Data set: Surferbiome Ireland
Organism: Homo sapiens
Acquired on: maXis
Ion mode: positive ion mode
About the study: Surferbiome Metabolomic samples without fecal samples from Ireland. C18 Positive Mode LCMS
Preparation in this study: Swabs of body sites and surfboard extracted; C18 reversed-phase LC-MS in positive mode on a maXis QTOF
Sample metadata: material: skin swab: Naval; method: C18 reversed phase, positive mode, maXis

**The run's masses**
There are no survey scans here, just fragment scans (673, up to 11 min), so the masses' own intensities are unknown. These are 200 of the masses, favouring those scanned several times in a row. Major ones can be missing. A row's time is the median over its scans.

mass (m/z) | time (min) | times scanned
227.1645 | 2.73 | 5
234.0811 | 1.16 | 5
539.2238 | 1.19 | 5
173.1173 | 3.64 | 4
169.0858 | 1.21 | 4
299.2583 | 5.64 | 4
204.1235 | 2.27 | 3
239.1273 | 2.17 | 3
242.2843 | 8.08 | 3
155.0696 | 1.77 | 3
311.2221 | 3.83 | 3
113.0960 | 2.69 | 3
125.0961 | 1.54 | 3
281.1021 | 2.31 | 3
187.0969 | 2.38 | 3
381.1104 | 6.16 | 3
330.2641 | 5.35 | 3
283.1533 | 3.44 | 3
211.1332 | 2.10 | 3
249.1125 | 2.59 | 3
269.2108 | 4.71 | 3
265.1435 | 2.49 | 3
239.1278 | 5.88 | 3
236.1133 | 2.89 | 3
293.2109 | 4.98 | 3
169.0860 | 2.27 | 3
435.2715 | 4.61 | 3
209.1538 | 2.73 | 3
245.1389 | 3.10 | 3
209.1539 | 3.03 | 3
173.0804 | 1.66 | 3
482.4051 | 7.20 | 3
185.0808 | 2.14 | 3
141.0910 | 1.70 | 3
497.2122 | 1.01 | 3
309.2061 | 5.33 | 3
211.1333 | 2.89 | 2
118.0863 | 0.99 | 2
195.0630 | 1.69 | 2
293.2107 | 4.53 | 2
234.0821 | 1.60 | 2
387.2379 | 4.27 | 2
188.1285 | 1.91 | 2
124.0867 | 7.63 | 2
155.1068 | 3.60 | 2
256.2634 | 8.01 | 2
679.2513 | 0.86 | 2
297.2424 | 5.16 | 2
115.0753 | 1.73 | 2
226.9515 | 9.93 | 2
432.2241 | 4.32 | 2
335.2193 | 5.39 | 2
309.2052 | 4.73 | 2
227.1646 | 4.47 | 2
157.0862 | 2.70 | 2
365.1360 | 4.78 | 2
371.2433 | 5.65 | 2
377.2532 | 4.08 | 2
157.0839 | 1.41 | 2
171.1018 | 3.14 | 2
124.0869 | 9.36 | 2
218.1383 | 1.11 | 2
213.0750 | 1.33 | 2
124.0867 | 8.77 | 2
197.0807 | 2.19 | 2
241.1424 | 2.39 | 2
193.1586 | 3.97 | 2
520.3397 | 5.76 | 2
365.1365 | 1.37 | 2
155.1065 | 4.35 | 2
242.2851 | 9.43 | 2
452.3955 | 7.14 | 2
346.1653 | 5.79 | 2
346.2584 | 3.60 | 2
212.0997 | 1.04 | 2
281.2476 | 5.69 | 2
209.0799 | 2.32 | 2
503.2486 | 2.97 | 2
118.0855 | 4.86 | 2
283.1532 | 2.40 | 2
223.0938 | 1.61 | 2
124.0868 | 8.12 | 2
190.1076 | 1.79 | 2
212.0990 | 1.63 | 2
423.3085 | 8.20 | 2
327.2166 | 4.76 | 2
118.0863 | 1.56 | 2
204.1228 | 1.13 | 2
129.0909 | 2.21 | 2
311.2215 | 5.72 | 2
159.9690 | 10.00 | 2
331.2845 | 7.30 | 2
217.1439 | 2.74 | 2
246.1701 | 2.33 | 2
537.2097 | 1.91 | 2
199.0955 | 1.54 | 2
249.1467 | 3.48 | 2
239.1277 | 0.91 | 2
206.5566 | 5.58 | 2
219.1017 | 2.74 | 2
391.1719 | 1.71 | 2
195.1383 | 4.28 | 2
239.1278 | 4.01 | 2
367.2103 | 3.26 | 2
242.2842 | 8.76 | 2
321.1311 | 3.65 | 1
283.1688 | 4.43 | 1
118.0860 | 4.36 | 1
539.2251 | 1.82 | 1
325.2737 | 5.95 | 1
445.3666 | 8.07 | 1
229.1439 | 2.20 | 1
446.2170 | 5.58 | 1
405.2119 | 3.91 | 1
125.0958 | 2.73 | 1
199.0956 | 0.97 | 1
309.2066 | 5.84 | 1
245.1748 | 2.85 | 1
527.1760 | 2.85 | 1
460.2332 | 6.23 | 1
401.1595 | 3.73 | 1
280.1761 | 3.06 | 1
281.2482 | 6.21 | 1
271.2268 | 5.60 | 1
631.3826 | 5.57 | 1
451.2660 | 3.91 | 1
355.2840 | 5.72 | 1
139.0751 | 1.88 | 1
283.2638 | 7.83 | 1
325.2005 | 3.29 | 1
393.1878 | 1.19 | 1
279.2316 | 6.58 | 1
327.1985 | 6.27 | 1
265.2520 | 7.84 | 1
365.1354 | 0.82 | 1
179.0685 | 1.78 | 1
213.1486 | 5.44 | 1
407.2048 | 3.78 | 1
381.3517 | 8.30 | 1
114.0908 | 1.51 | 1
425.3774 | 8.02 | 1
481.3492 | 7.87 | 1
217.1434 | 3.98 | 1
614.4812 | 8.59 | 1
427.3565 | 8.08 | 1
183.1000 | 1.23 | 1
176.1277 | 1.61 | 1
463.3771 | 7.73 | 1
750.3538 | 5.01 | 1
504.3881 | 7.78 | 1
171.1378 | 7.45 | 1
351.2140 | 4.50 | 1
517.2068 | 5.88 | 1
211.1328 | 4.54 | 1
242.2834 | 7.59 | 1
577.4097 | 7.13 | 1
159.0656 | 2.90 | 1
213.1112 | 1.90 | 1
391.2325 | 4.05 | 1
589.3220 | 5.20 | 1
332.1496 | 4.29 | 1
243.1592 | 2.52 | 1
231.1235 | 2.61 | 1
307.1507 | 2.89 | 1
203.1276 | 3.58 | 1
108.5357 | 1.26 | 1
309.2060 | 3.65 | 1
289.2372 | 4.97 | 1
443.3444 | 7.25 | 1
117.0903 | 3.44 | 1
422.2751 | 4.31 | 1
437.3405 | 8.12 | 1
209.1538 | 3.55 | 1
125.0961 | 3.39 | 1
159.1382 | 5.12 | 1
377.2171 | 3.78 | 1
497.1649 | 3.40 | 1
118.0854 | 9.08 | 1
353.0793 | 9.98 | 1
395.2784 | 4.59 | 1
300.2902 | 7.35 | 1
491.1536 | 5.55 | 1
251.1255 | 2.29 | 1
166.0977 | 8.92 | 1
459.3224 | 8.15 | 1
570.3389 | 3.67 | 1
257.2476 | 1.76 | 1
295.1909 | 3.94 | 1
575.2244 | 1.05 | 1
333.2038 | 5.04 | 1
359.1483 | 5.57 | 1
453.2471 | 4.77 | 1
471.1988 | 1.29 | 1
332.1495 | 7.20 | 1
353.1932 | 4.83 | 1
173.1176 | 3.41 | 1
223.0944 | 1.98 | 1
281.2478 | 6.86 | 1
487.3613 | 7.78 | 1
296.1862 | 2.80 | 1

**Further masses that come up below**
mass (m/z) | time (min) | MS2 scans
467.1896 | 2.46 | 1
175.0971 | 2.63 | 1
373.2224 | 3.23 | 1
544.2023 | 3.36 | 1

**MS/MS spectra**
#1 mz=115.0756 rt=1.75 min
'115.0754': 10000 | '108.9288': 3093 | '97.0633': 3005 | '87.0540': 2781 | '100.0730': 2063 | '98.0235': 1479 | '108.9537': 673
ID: C6H11O2+; most likely C6H10O2 as [M+H]+. No structure assigned.

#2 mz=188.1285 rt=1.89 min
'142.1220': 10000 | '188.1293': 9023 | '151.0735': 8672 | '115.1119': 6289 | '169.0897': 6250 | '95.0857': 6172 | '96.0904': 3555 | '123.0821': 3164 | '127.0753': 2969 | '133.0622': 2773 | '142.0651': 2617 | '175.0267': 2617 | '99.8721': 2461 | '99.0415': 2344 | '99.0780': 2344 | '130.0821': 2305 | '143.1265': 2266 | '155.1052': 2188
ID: C9H18NO3+; most likely C9H17NO3 as [M+H]+. No structure assigned. Much of the strong signal is not assigned to this ion.

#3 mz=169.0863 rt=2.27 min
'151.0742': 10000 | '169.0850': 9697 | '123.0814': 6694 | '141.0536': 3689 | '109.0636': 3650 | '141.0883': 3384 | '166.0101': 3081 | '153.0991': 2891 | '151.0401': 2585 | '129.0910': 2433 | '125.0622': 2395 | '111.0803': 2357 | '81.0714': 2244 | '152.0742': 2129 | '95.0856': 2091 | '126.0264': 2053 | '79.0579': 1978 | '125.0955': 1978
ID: C9H13O3+; most likely C9H12O3 as [M+H]+. No structure assigned.

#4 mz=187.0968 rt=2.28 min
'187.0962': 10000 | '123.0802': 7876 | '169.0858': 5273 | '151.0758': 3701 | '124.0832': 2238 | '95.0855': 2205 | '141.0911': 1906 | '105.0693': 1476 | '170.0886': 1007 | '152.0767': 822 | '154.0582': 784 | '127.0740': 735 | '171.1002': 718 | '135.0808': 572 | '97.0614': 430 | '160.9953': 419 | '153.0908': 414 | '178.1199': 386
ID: C9H15O4+; most likely C9H14O4 as [M+H]+. No structure assigned.
Structure candidates for C9H14O4 [M+H]+, most likely first:
dihydroaspyrone, CC(O)CC1=CC(O)C(C)OC1=O, p=18%
Jioglutolide, CC1(O)CC(O)C2CC(=O)OCC21, p=3%
2-(1-hydroxyethyl)-4-(2-hydroxypropyl)-2H-furan-5-one, CC(O)CC1=CC(C(C)O)OC1=O, p=3%
other, p=76%
Peaks:
187.0962 C9H15O4+ (precursor)
169.0858 C9H13O3+ loss of H2O
151.0758 C9H11O2+ loss of 2 H2O
141.0911 C8H13O2+ loss of CH2O2
123.0802 C8H11O+ loss of CH2O2 + H2O
105.0693 C8H9+
95.0855 C7H11+ loss of C2H4O4

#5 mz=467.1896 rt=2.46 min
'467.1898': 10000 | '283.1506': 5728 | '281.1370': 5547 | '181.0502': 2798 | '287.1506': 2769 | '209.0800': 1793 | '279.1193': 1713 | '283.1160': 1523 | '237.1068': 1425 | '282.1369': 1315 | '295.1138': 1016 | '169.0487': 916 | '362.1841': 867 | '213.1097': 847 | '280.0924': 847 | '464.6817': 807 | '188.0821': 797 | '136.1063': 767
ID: [M+Na]+ of C21H32O10; a weak lead is dihydrophaseic acid 4-O-glucoside, CC(C=CC1(O)C2(C)COC1(C)CC(OC1OC(CO)C(O)C(O)C1O)C2)=CC(=O)O or something close to it. This ion alone may not settle the call.
Peaks:
467.1898 C21H32NaO10+ (precursor)
295.1138 C13H20NaO6+
287.1506 C14H23O6+
283.1506 C13H24NaO5+
279.1193 C13H20NaO5+
213.1097 C9H18NaO4+
209.0800 C11H13O4+
188.0821 C12H12O2+•
181.0502 C9H9O4+
169.0487 C8H9O4+

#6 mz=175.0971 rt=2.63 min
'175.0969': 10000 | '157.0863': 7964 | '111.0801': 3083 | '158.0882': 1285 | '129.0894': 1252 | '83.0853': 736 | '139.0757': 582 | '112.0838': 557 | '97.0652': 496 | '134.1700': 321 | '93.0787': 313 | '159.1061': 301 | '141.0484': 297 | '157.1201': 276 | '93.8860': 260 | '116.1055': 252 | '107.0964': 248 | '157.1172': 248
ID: [M+H]+ of C8H14O4; best candidate, uncertain: Suberic acid, O=C(O)CCCCCCC(=O)O. This scan alone may not settle the call.
Structure candidates for C8H14O4 [M+H]+, most likely first:
Suberic acid, O=C(O)CCCCCCC(=O)O, p=56%
other, p=44%
Peaks:
175.0969 C8H15O4+ (precursor)
157.0863 C8H13O3+ loss of H2O
139.0757 C8H11O2+ loss of 2 H2O
111.0801 C7H11O+ loss of CH2O2 + H2O
97.0652 C6H9O+ loss of C2H6O3
83.0853 C6H11+ loss of C2H4O4

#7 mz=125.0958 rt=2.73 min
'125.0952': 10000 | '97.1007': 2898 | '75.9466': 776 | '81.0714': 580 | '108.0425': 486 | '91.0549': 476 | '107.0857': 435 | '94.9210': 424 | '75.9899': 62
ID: C8H13O+; most likely C8H12O as [M+H]+. No structure assigned. This scan alone may not settle the call.
Structure candidates for C8H12O [M+H]+, most likely first:
2-methylidenecyclohexane-1-carbaldehyde, C=C1CCCCC1C=O, p=4%
2,2,4-trimethylcyclopent-3-en-1-one, CC1=CC(C)(C)C(=O)C1, p=4%
2,3,4-trimethylcyclopent-2-en-1-one, CC1=C(C)C(C)CC1=O, p=3%
other, p=89%
Peaks:
125.0952 C8H13O+ (precursor)
107.0857 C8H11+ loss of H2O
97.1007 C7H13+ loss of CO
91.0549 C7H7+

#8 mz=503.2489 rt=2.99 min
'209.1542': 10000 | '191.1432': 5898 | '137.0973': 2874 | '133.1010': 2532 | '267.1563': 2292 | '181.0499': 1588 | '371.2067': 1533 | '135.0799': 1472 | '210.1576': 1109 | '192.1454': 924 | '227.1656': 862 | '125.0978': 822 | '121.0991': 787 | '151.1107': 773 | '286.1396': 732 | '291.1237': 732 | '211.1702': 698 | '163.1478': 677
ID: C24H39O11+; most likely C24H38O11 as [M+H]+. No structure assigned. Class: Fatty Acyls.
Structure candidates for C24H38O11 [M+H]+, most likely first:
CC1=C(C=CC(C)OC2OC(CO)C(O)C(O)C2OC2OCC(O)(CO)C2O)C(C)(C)CC(=O)C1, p=20%
CC1=C(C=CC(C)OC2OC(COC3OCC(O)C(O)C3O)C(O)C(O)C2O)C(C)(C)CC(=O)C1, p=19%
3-Oxo-alpha-ionol 9-[apiosyl-(1->6)-glucoside], CC1=CC(=O)CC(C)(C)C1C=CC(C)OC1OC(COC2OCC(O)(CO)C2O)C(O)C(O)C1O, p=4%
other, p=57%
Peaks:
371.2067 C19H31O7+
227.1656 C13H23O3+
211.1702 C13H23O2+
209.1542 C13H21O2+
191.1432 C13H19O+
181.0499 C9H9O4+
163.1478 C12H19+
151.1107 C10H15O+
135.0799 C9H11O+
133.1010 C10H13+

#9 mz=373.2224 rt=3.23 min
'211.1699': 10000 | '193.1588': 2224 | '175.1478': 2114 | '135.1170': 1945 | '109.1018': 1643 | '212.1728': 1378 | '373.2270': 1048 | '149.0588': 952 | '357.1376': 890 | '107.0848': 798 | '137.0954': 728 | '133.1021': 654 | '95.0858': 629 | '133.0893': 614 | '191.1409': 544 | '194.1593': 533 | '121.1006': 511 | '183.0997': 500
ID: [M+H]+ of C19H32O7; a weak lead is CC1=C(CCC(C)OC2OC(CO)C(O)C(O)C2O)C(C)(C)CC(=O)C1 or something close to it. Class: Fatty Acyls.
Peaks:
211.1699 C13H23O2+
193.1588 C13H21O+
175.1478 C13H19+
149.0588 C9H9O2+
137.0954 C9H13O+
135.1170 C10H15+
133.1021 C10H13+
121.1006 C9H13+
109.1018 C8H13+
107.0848 C8H11+
95.0858 C7H11+

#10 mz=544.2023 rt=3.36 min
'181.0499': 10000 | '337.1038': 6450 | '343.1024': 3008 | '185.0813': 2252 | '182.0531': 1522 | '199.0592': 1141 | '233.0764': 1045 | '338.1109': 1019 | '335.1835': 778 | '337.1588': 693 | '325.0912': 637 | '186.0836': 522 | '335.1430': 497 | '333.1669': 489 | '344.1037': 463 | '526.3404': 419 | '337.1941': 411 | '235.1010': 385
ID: [M+NH4]+ of C24H30O13; a weak lead is COc1cc(C(=O)OCC2OC(Oc3cc(OC)c(OC)c(OC)c3)C(O)C(O)C2O)cc(OC)c1O or something close to it. Class: Tannins.
Structure candidates for C24H30O13 [M+NH4]+, most likely first:
COc1cc(C(=O)OCC2OC(Oc3cc(OC)c(OC)c(OC)c3)C(O)C(O)C2O)cc(OC)c1O, p=20%
COc1cc(C(=O)OCC2OC(Oc3c(OC)cc(CO)cc3OC)C(O)C(O)C2O)cc(OC)c1O (in silico), p=6%
other, p=74%
Peaks:
343.1024 C15H19O9+
335.1835 C19H27O5+
325.0912 C15H17O8+
199.0592 C9H11O5+
185.0813 C9H13O4+
181.0499 C9H9O4+

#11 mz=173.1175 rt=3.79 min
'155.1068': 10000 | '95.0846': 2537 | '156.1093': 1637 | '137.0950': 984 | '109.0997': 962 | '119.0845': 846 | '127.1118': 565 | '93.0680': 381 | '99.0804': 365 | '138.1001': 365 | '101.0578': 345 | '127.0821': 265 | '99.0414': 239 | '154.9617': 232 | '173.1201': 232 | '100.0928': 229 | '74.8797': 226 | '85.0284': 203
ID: C9H17O3+; most likely C9H16O3 as [M+H]+. No structure assigned. This scan alone may not settle the call.
Structure candidates for C9H16O3 [M+H]+, most likely first:
Hexacyclonate, O=C(O)CC1(CO)CCCCC1, p=22%
6-(2-hydroxybutyl)oxan-2-one, CCC(O)CC1CCCC(=O)O1, p=8%
FA 9:1+1O, O=CCCCCCCCC(=O)O, p=7%
8-oxo-nonanoic acid, CC(=O)CCCCCCC(=O)O, p=6%
other, p=57%
Peaks:
155.1068 C9H15O2+ loss of H2O
127.1118 C8H15O+ loss of CH2O2
119.0845 C9H11+ loss of 3 H2O
95.0846 C7H11+ loss of C2H6O3

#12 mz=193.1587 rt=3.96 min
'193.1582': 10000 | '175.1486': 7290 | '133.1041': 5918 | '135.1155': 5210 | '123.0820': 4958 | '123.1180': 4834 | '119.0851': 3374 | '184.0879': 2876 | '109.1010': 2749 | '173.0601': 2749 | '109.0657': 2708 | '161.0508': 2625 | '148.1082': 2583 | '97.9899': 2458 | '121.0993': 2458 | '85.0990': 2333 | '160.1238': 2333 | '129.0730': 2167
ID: C13H21O+; most likely C13H20O as [M+H]+. No structure assigned.

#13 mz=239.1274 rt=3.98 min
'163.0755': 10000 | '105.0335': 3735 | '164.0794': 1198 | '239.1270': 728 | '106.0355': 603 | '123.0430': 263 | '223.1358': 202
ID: C13H19O4+; most likely C13H18O4 as [M+H]+. No structure assigned. This scan alone may not settle the call.
Structure candidates for C13H18O4 [M+H]+, most likely first:
1-(2-hydroxypropoxy)propan-2-yl benzoate, CC(O)COCC(C)OC(=O)c1ccccc1, p=17%
1-(1-hydroxypropan-2-yloxy)propan-2-yl benzoate, CC(CO)OCC(C)OC(=O)c1ccccc1, p=8%
2-(2-hydroxypropoxy)propyl benzoate, CC(O)COC(C)COC(=O)c1ccccc1, p=8%
3-(3-hydroxypropoxy)propyl benzoate, O=C(OCCCOCCCO)c1ccccc1, p=5%
2-(1-hydroxypropan-2-yloxy)propyl benzoate, CC(CO)OC(C)COC(=O)c1ccccc1, p=4%
other, p=58%
Peaks:
239.1270 C13H19O4+ (precursor)
163.0755 C10H11O2+ loss of C3H8O2
105.0335 C7H5O+

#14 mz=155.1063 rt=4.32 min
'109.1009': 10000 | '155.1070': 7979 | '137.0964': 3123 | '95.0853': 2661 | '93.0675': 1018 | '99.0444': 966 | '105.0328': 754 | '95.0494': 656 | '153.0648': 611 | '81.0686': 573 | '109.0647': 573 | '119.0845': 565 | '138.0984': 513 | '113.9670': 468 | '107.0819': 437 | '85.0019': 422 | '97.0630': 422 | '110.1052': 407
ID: C9H15O2+; most likely C9H14O2 as [M+H]+. No structure assigned.
Structure candidates for C9H14O2 [M+H]+, most likely first:
2-nonen-4-olide, CCCCCC1C=CC(=O)O1, p=43%
2-butan-2-yl-2,3-dihydropyran-6-one, CCC(C)C1CC=CC(=O)O1, p=5%
2-butyl-3-methyl-2H-furan-5-one, CCCCC1OC(=O)C=C1C, p=3%
other, p=49%
Peaks:
155.1070 C9H15O2+ (precursor)
137.0964 C9H13O+ loss of H2O
109.1009 C8H13+ loss of CH2O2
109.0647 C7H9O+ loss of C2H6O
99.0444 C5H7O2+ loss of C4H8
95.0853 C7H11+ loss of C2H4O2
95.0494 C6H7O+ loss of C3H8O

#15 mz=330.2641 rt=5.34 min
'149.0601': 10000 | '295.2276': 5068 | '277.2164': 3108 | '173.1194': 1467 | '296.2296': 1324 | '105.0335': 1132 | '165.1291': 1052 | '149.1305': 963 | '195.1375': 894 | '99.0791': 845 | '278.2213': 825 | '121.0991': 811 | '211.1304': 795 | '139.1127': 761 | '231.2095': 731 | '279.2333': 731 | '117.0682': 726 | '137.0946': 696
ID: C18H36NO4+; most likely C18H32O4 as [M+NH4]+. No structure assigned.
Peaks:
295.2276 C18H31O3+ loss of H2O + NH3
277.2164 C18H29O2+ loss of 2 H2O + NH3
231.2095 C17H27+
173.1194 C12H15N+•
149.0601 C9H9O2+
139.1127 C9H15O+
105.0335 C7H5O+

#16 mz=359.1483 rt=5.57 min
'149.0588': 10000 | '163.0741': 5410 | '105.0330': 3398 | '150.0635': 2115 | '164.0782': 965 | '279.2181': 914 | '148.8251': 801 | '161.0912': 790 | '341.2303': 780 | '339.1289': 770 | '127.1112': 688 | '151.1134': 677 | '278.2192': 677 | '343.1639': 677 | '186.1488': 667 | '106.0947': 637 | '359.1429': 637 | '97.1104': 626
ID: [M+H]+ of C20H22O6; best candidate, uncertain: Triethylene glycol dibenzoate, O=C(OCCOCCOCCOC(=O)c1ccccc1)c1ccccc1.
Structure candidates for C20H22O6 [M+H]+, most likely first:
Triethylene glycol dibenzoate, O=C(OCCOCCOCCOC(=O)c1ccccc1)c1ccccc1, p=54%
other, p=46%
Peaks:
149.0588 C9H9O2+
127.1112 C8H15O+
105.0330 C7H5O+

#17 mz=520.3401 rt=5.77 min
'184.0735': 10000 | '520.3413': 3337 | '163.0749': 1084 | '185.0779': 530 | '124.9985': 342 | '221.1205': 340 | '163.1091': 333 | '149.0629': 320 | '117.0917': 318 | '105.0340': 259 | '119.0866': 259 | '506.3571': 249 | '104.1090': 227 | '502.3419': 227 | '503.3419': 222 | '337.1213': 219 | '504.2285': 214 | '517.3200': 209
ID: Probably LPC 18:2, C26H50NO7P, as [M+H]+. This scan alone may not settle the call.
Peaks:
520.3413 C26H51NO7P+ (precursor)
184.0735 C5H15NO4P+
163.0749 C10H11O2+

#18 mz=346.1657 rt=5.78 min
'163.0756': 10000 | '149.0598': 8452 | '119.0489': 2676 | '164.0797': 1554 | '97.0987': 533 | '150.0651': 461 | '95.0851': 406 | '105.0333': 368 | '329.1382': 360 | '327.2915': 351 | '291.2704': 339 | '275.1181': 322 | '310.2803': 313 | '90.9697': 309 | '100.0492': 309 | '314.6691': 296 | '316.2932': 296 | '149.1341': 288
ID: C19H24NO5+; most likely C19H20O5 as [M+NH4]+. No structure assigned.
Structure candidates for C19H20O5 [M+NH4]+, most likely first:
2-(2-benzoyloxyethoxy)ethyl 4-methylbenzoate, Cc1ccc(C(=O)OCCOCCOC(=O)c2ccccc2)cc1, p=39%
Cc1cccc(C(=O)OCCOCCOC(=O)c2ccccc2)c1 (in silico), p=4%
other, p=57%
Peaks:
163.0756 C10H11O2+
149.0598 C9H9O2+
119.0489 C8H7O+
95.0851 C7H11+

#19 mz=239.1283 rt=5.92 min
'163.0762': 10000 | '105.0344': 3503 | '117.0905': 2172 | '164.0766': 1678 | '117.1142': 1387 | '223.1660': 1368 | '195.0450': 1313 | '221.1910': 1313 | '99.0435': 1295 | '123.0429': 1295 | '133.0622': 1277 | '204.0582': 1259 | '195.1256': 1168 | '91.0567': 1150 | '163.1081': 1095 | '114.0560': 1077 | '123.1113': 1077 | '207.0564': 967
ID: C13H19O4+; most likely C13H18O4 as [M+H]+. No structure assigned. Class: Benzene and substituted derivatives.
Structure candidates for C13H18O4 [M+H]+, most likely first:
1-(2-hydroxypropoxy)propan-2-yl benzoate, CC(O)COCC(C)OC(=O)c1ccccc1, p=38%
1-(1-hydroxypropan-2-yloxy)propan-2-yl benzoate, CC(CO)OCC(C)OC(=O)c1ccccc1, p=7%
other, p=55%
Peaks:
163.0762 C10H11O2+ loss of C3H8O2
117.0905 C6H13O2+
105.0344 C7H5O+
99.0435 C5H7O2+

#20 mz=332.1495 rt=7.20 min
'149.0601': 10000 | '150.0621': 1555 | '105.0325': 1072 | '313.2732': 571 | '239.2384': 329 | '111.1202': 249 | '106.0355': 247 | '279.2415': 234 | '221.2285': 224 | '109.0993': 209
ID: [M+NH4]+ of C18H18O5; best candidate, uncertain: Diethylene glycol dibenzoate, O=C(OCCOCCOC(=O)c1ccccc1)c1ccccc1. Class: Benzene and substituted derivatives. This scan alone may not settle the call.
Structure candidates for C18H18O5 [M+NH4]+, most likely first:
Diethylene glycol dibenzoate, O=C(OCCOCCOC(=O)c1ccccc1)c1ccccc1, p=64%
other, p=36%
Peaks:
149.0601 C9H9O2+
105.0325 C7H5O+

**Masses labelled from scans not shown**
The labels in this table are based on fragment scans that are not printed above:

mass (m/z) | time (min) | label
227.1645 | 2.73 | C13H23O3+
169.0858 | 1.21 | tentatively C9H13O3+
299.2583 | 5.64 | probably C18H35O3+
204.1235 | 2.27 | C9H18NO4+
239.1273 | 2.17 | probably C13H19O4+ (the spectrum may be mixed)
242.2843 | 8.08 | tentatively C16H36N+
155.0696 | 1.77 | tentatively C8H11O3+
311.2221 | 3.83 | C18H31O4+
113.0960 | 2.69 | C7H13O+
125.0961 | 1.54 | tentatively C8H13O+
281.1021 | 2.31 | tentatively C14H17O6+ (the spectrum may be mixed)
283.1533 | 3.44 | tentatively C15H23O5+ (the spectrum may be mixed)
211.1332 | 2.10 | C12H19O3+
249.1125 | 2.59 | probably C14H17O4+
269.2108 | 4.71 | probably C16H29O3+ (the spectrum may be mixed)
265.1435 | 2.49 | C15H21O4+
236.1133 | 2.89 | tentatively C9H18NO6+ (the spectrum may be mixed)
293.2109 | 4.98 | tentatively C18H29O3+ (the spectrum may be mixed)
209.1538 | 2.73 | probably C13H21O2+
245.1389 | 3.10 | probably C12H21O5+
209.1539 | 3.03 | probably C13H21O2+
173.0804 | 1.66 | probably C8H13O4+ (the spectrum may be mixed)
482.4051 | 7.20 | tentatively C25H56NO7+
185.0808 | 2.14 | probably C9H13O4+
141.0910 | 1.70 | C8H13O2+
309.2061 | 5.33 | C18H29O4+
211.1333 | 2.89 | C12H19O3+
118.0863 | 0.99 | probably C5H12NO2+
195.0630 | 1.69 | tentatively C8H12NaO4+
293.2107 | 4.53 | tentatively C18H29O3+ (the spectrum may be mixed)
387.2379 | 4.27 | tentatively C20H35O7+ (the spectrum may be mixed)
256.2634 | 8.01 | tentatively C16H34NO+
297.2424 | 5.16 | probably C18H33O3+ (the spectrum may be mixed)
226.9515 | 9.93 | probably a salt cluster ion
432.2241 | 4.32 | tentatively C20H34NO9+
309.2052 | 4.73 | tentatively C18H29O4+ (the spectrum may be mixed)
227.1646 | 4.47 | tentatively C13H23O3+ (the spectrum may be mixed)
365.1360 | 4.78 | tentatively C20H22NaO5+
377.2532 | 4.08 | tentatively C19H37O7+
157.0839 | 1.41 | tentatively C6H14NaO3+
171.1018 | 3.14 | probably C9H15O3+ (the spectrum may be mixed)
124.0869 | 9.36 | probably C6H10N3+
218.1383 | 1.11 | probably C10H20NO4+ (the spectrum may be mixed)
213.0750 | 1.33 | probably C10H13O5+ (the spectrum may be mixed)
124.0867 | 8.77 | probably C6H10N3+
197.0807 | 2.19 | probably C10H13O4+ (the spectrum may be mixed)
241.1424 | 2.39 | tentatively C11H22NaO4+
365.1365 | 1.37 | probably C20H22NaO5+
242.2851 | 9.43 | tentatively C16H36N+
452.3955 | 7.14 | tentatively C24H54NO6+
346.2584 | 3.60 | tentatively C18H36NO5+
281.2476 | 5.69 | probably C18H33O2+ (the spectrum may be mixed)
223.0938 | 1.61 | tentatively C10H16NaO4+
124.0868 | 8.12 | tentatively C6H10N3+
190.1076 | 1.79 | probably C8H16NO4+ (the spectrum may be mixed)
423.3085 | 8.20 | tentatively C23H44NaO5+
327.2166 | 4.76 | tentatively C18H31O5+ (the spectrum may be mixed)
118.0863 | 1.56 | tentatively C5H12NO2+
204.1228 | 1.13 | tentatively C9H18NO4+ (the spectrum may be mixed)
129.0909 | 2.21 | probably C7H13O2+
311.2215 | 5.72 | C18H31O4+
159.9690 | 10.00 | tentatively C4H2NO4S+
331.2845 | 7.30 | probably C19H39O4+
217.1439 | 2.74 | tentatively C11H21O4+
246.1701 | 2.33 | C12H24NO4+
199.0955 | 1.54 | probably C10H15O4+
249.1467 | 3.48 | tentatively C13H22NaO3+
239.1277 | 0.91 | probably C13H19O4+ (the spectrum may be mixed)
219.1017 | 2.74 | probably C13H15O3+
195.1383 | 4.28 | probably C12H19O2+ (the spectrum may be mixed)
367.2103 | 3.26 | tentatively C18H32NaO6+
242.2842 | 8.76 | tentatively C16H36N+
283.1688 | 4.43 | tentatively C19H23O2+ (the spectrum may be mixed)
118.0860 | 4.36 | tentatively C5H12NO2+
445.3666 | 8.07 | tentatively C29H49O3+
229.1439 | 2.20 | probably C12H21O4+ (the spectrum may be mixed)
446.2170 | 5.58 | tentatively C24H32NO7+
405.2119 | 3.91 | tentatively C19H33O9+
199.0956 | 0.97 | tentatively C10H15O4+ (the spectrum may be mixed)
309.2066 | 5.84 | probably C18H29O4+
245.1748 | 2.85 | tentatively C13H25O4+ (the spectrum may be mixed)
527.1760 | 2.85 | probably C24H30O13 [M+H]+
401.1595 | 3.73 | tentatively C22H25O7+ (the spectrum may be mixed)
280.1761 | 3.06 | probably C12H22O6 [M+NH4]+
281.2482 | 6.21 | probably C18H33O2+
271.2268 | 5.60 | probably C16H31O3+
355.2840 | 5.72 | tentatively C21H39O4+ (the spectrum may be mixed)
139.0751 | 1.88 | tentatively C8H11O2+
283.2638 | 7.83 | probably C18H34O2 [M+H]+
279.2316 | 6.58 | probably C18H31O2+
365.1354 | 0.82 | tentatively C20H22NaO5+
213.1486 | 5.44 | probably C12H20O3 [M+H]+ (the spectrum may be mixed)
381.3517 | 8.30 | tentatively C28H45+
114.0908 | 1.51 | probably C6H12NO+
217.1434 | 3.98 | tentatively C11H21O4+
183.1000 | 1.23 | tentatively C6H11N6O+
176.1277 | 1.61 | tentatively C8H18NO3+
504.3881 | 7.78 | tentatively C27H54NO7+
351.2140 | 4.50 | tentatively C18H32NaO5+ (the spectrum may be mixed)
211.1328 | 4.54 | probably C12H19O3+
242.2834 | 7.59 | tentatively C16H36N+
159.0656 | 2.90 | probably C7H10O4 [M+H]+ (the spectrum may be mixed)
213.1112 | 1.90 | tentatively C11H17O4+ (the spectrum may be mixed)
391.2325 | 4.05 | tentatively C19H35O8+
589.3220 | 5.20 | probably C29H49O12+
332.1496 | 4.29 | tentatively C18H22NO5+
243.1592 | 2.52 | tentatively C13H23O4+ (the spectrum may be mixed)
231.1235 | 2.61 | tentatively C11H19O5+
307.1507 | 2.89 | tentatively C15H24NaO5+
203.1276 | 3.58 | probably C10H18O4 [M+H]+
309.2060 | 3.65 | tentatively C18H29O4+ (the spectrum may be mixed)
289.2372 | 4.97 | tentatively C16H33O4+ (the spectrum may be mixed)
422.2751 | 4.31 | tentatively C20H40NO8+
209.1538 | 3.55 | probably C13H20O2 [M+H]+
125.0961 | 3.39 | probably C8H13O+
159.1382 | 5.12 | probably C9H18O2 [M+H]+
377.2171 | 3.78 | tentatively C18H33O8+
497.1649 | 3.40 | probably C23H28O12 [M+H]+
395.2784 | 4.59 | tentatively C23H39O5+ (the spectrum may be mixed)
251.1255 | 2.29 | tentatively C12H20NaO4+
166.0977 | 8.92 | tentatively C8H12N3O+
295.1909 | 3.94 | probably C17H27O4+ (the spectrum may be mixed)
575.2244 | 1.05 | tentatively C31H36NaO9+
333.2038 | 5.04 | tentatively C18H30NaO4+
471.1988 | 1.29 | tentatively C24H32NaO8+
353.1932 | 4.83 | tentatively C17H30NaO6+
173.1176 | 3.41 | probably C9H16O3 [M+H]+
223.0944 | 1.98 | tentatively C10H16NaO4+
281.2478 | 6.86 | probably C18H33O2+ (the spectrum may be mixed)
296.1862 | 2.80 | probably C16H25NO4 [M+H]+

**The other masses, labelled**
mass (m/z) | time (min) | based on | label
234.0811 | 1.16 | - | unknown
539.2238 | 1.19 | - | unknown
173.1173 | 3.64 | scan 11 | probably C9H16O3 [M+H]+
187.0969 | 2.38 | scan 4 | probably C9H14O4 [M+H]+
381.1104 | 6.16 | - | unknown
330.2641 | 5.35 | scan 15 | probably C18H32O4 [M+NH4]+
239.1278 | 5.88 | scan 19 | probably C13H18O4 [M+H]+
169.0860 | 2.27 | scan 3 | probably C9H12O3 [M+H]+
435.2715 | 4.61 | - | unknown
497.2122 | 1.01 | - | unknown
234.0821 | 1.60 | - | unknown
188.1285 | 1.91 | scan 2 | probably C9H17NO3 [M+H]+ (the spectrum may be mixed)
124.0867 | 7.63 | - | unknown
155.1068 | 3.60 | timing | probably [M+H-H2O]+ of the molecule that gives 173.1173 (C9H16O3)
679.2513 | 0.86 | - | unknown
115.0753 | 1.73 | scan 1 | probably C6H10O2 [M+H]+
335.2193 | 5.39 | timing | probably [M+Na]+ of the molecule that gives 330.2641 (C18H32O4)
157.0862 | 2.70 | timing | probably [M+H-H2O]+ of the molecule that gives 175.0971 (tentatively Suberic acid)
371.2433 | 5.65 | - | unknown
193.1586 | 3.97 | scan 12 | probably C13H20O [M+H]+
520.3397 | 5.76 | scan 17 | likely LPC 18:2, C26H50NO7P [M+H]+
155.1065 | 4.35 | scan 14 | probably C9H14O2 [M+H]+
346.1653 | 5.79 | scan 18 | probably C19H20O5 [M+NH4]+
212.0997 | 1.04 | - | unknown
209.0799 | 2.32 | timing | probably [M+Na]+ of the molecule that gives 187.0969 (C9H14O4)
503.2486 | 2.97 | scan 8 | probably C24H38O11 [M+H]+
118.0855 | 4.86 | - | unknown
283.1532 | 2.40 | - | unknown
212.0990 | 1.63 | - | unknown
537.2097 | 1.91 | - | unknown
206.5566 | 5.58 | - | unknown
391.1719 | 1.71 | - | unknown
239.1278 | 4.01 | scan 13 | probably C13H18O4 [M+H]+
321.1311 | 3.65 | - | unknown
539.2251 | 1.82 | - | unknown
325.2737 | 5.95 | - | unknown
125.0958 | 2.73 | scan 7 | probably C8H12O [M+H]+
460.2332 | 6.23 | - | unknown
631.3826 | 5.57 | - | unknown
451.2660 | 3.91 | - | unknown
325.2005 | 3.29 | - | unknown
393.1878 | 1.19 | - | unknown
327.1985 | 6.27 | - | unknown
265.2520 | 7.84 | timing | probably [M+H-H2O]+ of the molecule that gives 283.2638 (C18H34O2)
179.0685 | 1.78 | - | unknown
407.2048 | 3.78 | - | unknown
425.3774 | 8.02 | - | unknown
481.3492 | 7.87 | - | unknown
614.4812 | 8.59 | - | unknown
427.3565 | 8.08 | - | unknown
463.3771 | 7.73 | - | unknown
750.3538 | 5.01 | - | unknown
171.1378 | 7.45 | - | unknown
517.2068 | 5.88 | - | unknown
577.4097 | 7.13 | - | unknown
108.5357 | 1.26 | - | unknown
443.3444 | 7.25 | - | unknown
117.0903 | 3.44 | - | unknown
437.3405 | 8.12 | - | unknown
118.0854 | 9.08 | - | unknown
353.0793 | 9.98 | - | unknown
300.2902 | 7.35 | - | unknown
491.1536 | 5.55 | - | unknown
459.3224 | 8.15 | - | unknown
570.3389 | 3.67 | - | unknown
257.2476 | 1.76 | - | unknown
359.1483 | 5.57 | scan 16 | tentatively Triethylene glycol dibenzoate, C20H22O6 [M+H]+, usually a lab contaminant
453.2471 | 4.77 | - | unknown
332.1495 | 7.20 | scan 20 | tentatively Diethylene glycol dibenzoate, C18H18O5 [M+NH4]+, usually a lab contaminant
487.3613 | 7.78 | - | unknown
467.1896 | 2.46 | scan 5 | tentatively dihydrophaseic acid 4-O-glucoside or an isomer, C21H32O10 [M+Na]+
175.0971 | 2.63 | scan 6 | tentatively Suberic acid, C8H14O4 [M+H]+
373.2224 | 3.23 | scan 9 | tentatively CC1=C(CCC(C)OC2OC(CO)C(O)C(O)C2O)C(C)(C)CC(=O)C1 or an isomer, C19H32O7 [M+H]+
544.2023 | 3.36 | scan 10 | tentatively COc1cc(C(=O)OCC2OC(Oc3cc(OC)c(OC)c(OC)c3)C(O)C(O)C2O)cc(OC)c1O or an isomer, C24H30O13 [M+NH4]+

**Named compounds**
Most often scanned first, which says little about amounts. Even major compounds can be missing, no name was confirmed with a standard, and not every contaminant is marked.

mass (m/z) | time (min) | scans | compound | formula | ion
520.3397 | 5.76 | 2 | likely LPC 18:2 | C26H50NO7P | [M+H]+
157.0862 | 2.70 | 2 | tentatively Suberic acid | C8H14O4 | probably [M+H-H2O]+
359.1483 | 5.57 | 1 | tentatively Triethylene glycol dibenzoate, usually a lab contaminant | C20H22O6 | [M+H]+
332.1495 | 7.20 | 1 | tentatively Diethylene glycol dibenzoate, usually a lab contaminant | C18H18O5 | [M+NH4]+
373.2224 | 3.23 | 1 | tentatively CC1=C(CCC(C)OC2OC(CO)C(O)C(O)C2O)C(C)(C)CC(=O)C1 or an isomer | C19H32O7 | [M+H]+
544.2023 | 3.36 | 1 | tentatively COc1cc(C(=O)OCC2OC(Oc3cc(OC)c(OC)c(OC)c3)C(O)C(O)C2O)cc(OC)c1O or an isomer | C24H30O13 | [M+NH4]+
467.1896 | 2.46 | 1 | tentatively dihydrophaseic acid 4-O-glucoside or an isomer | C21H32O10 | [M+Na]+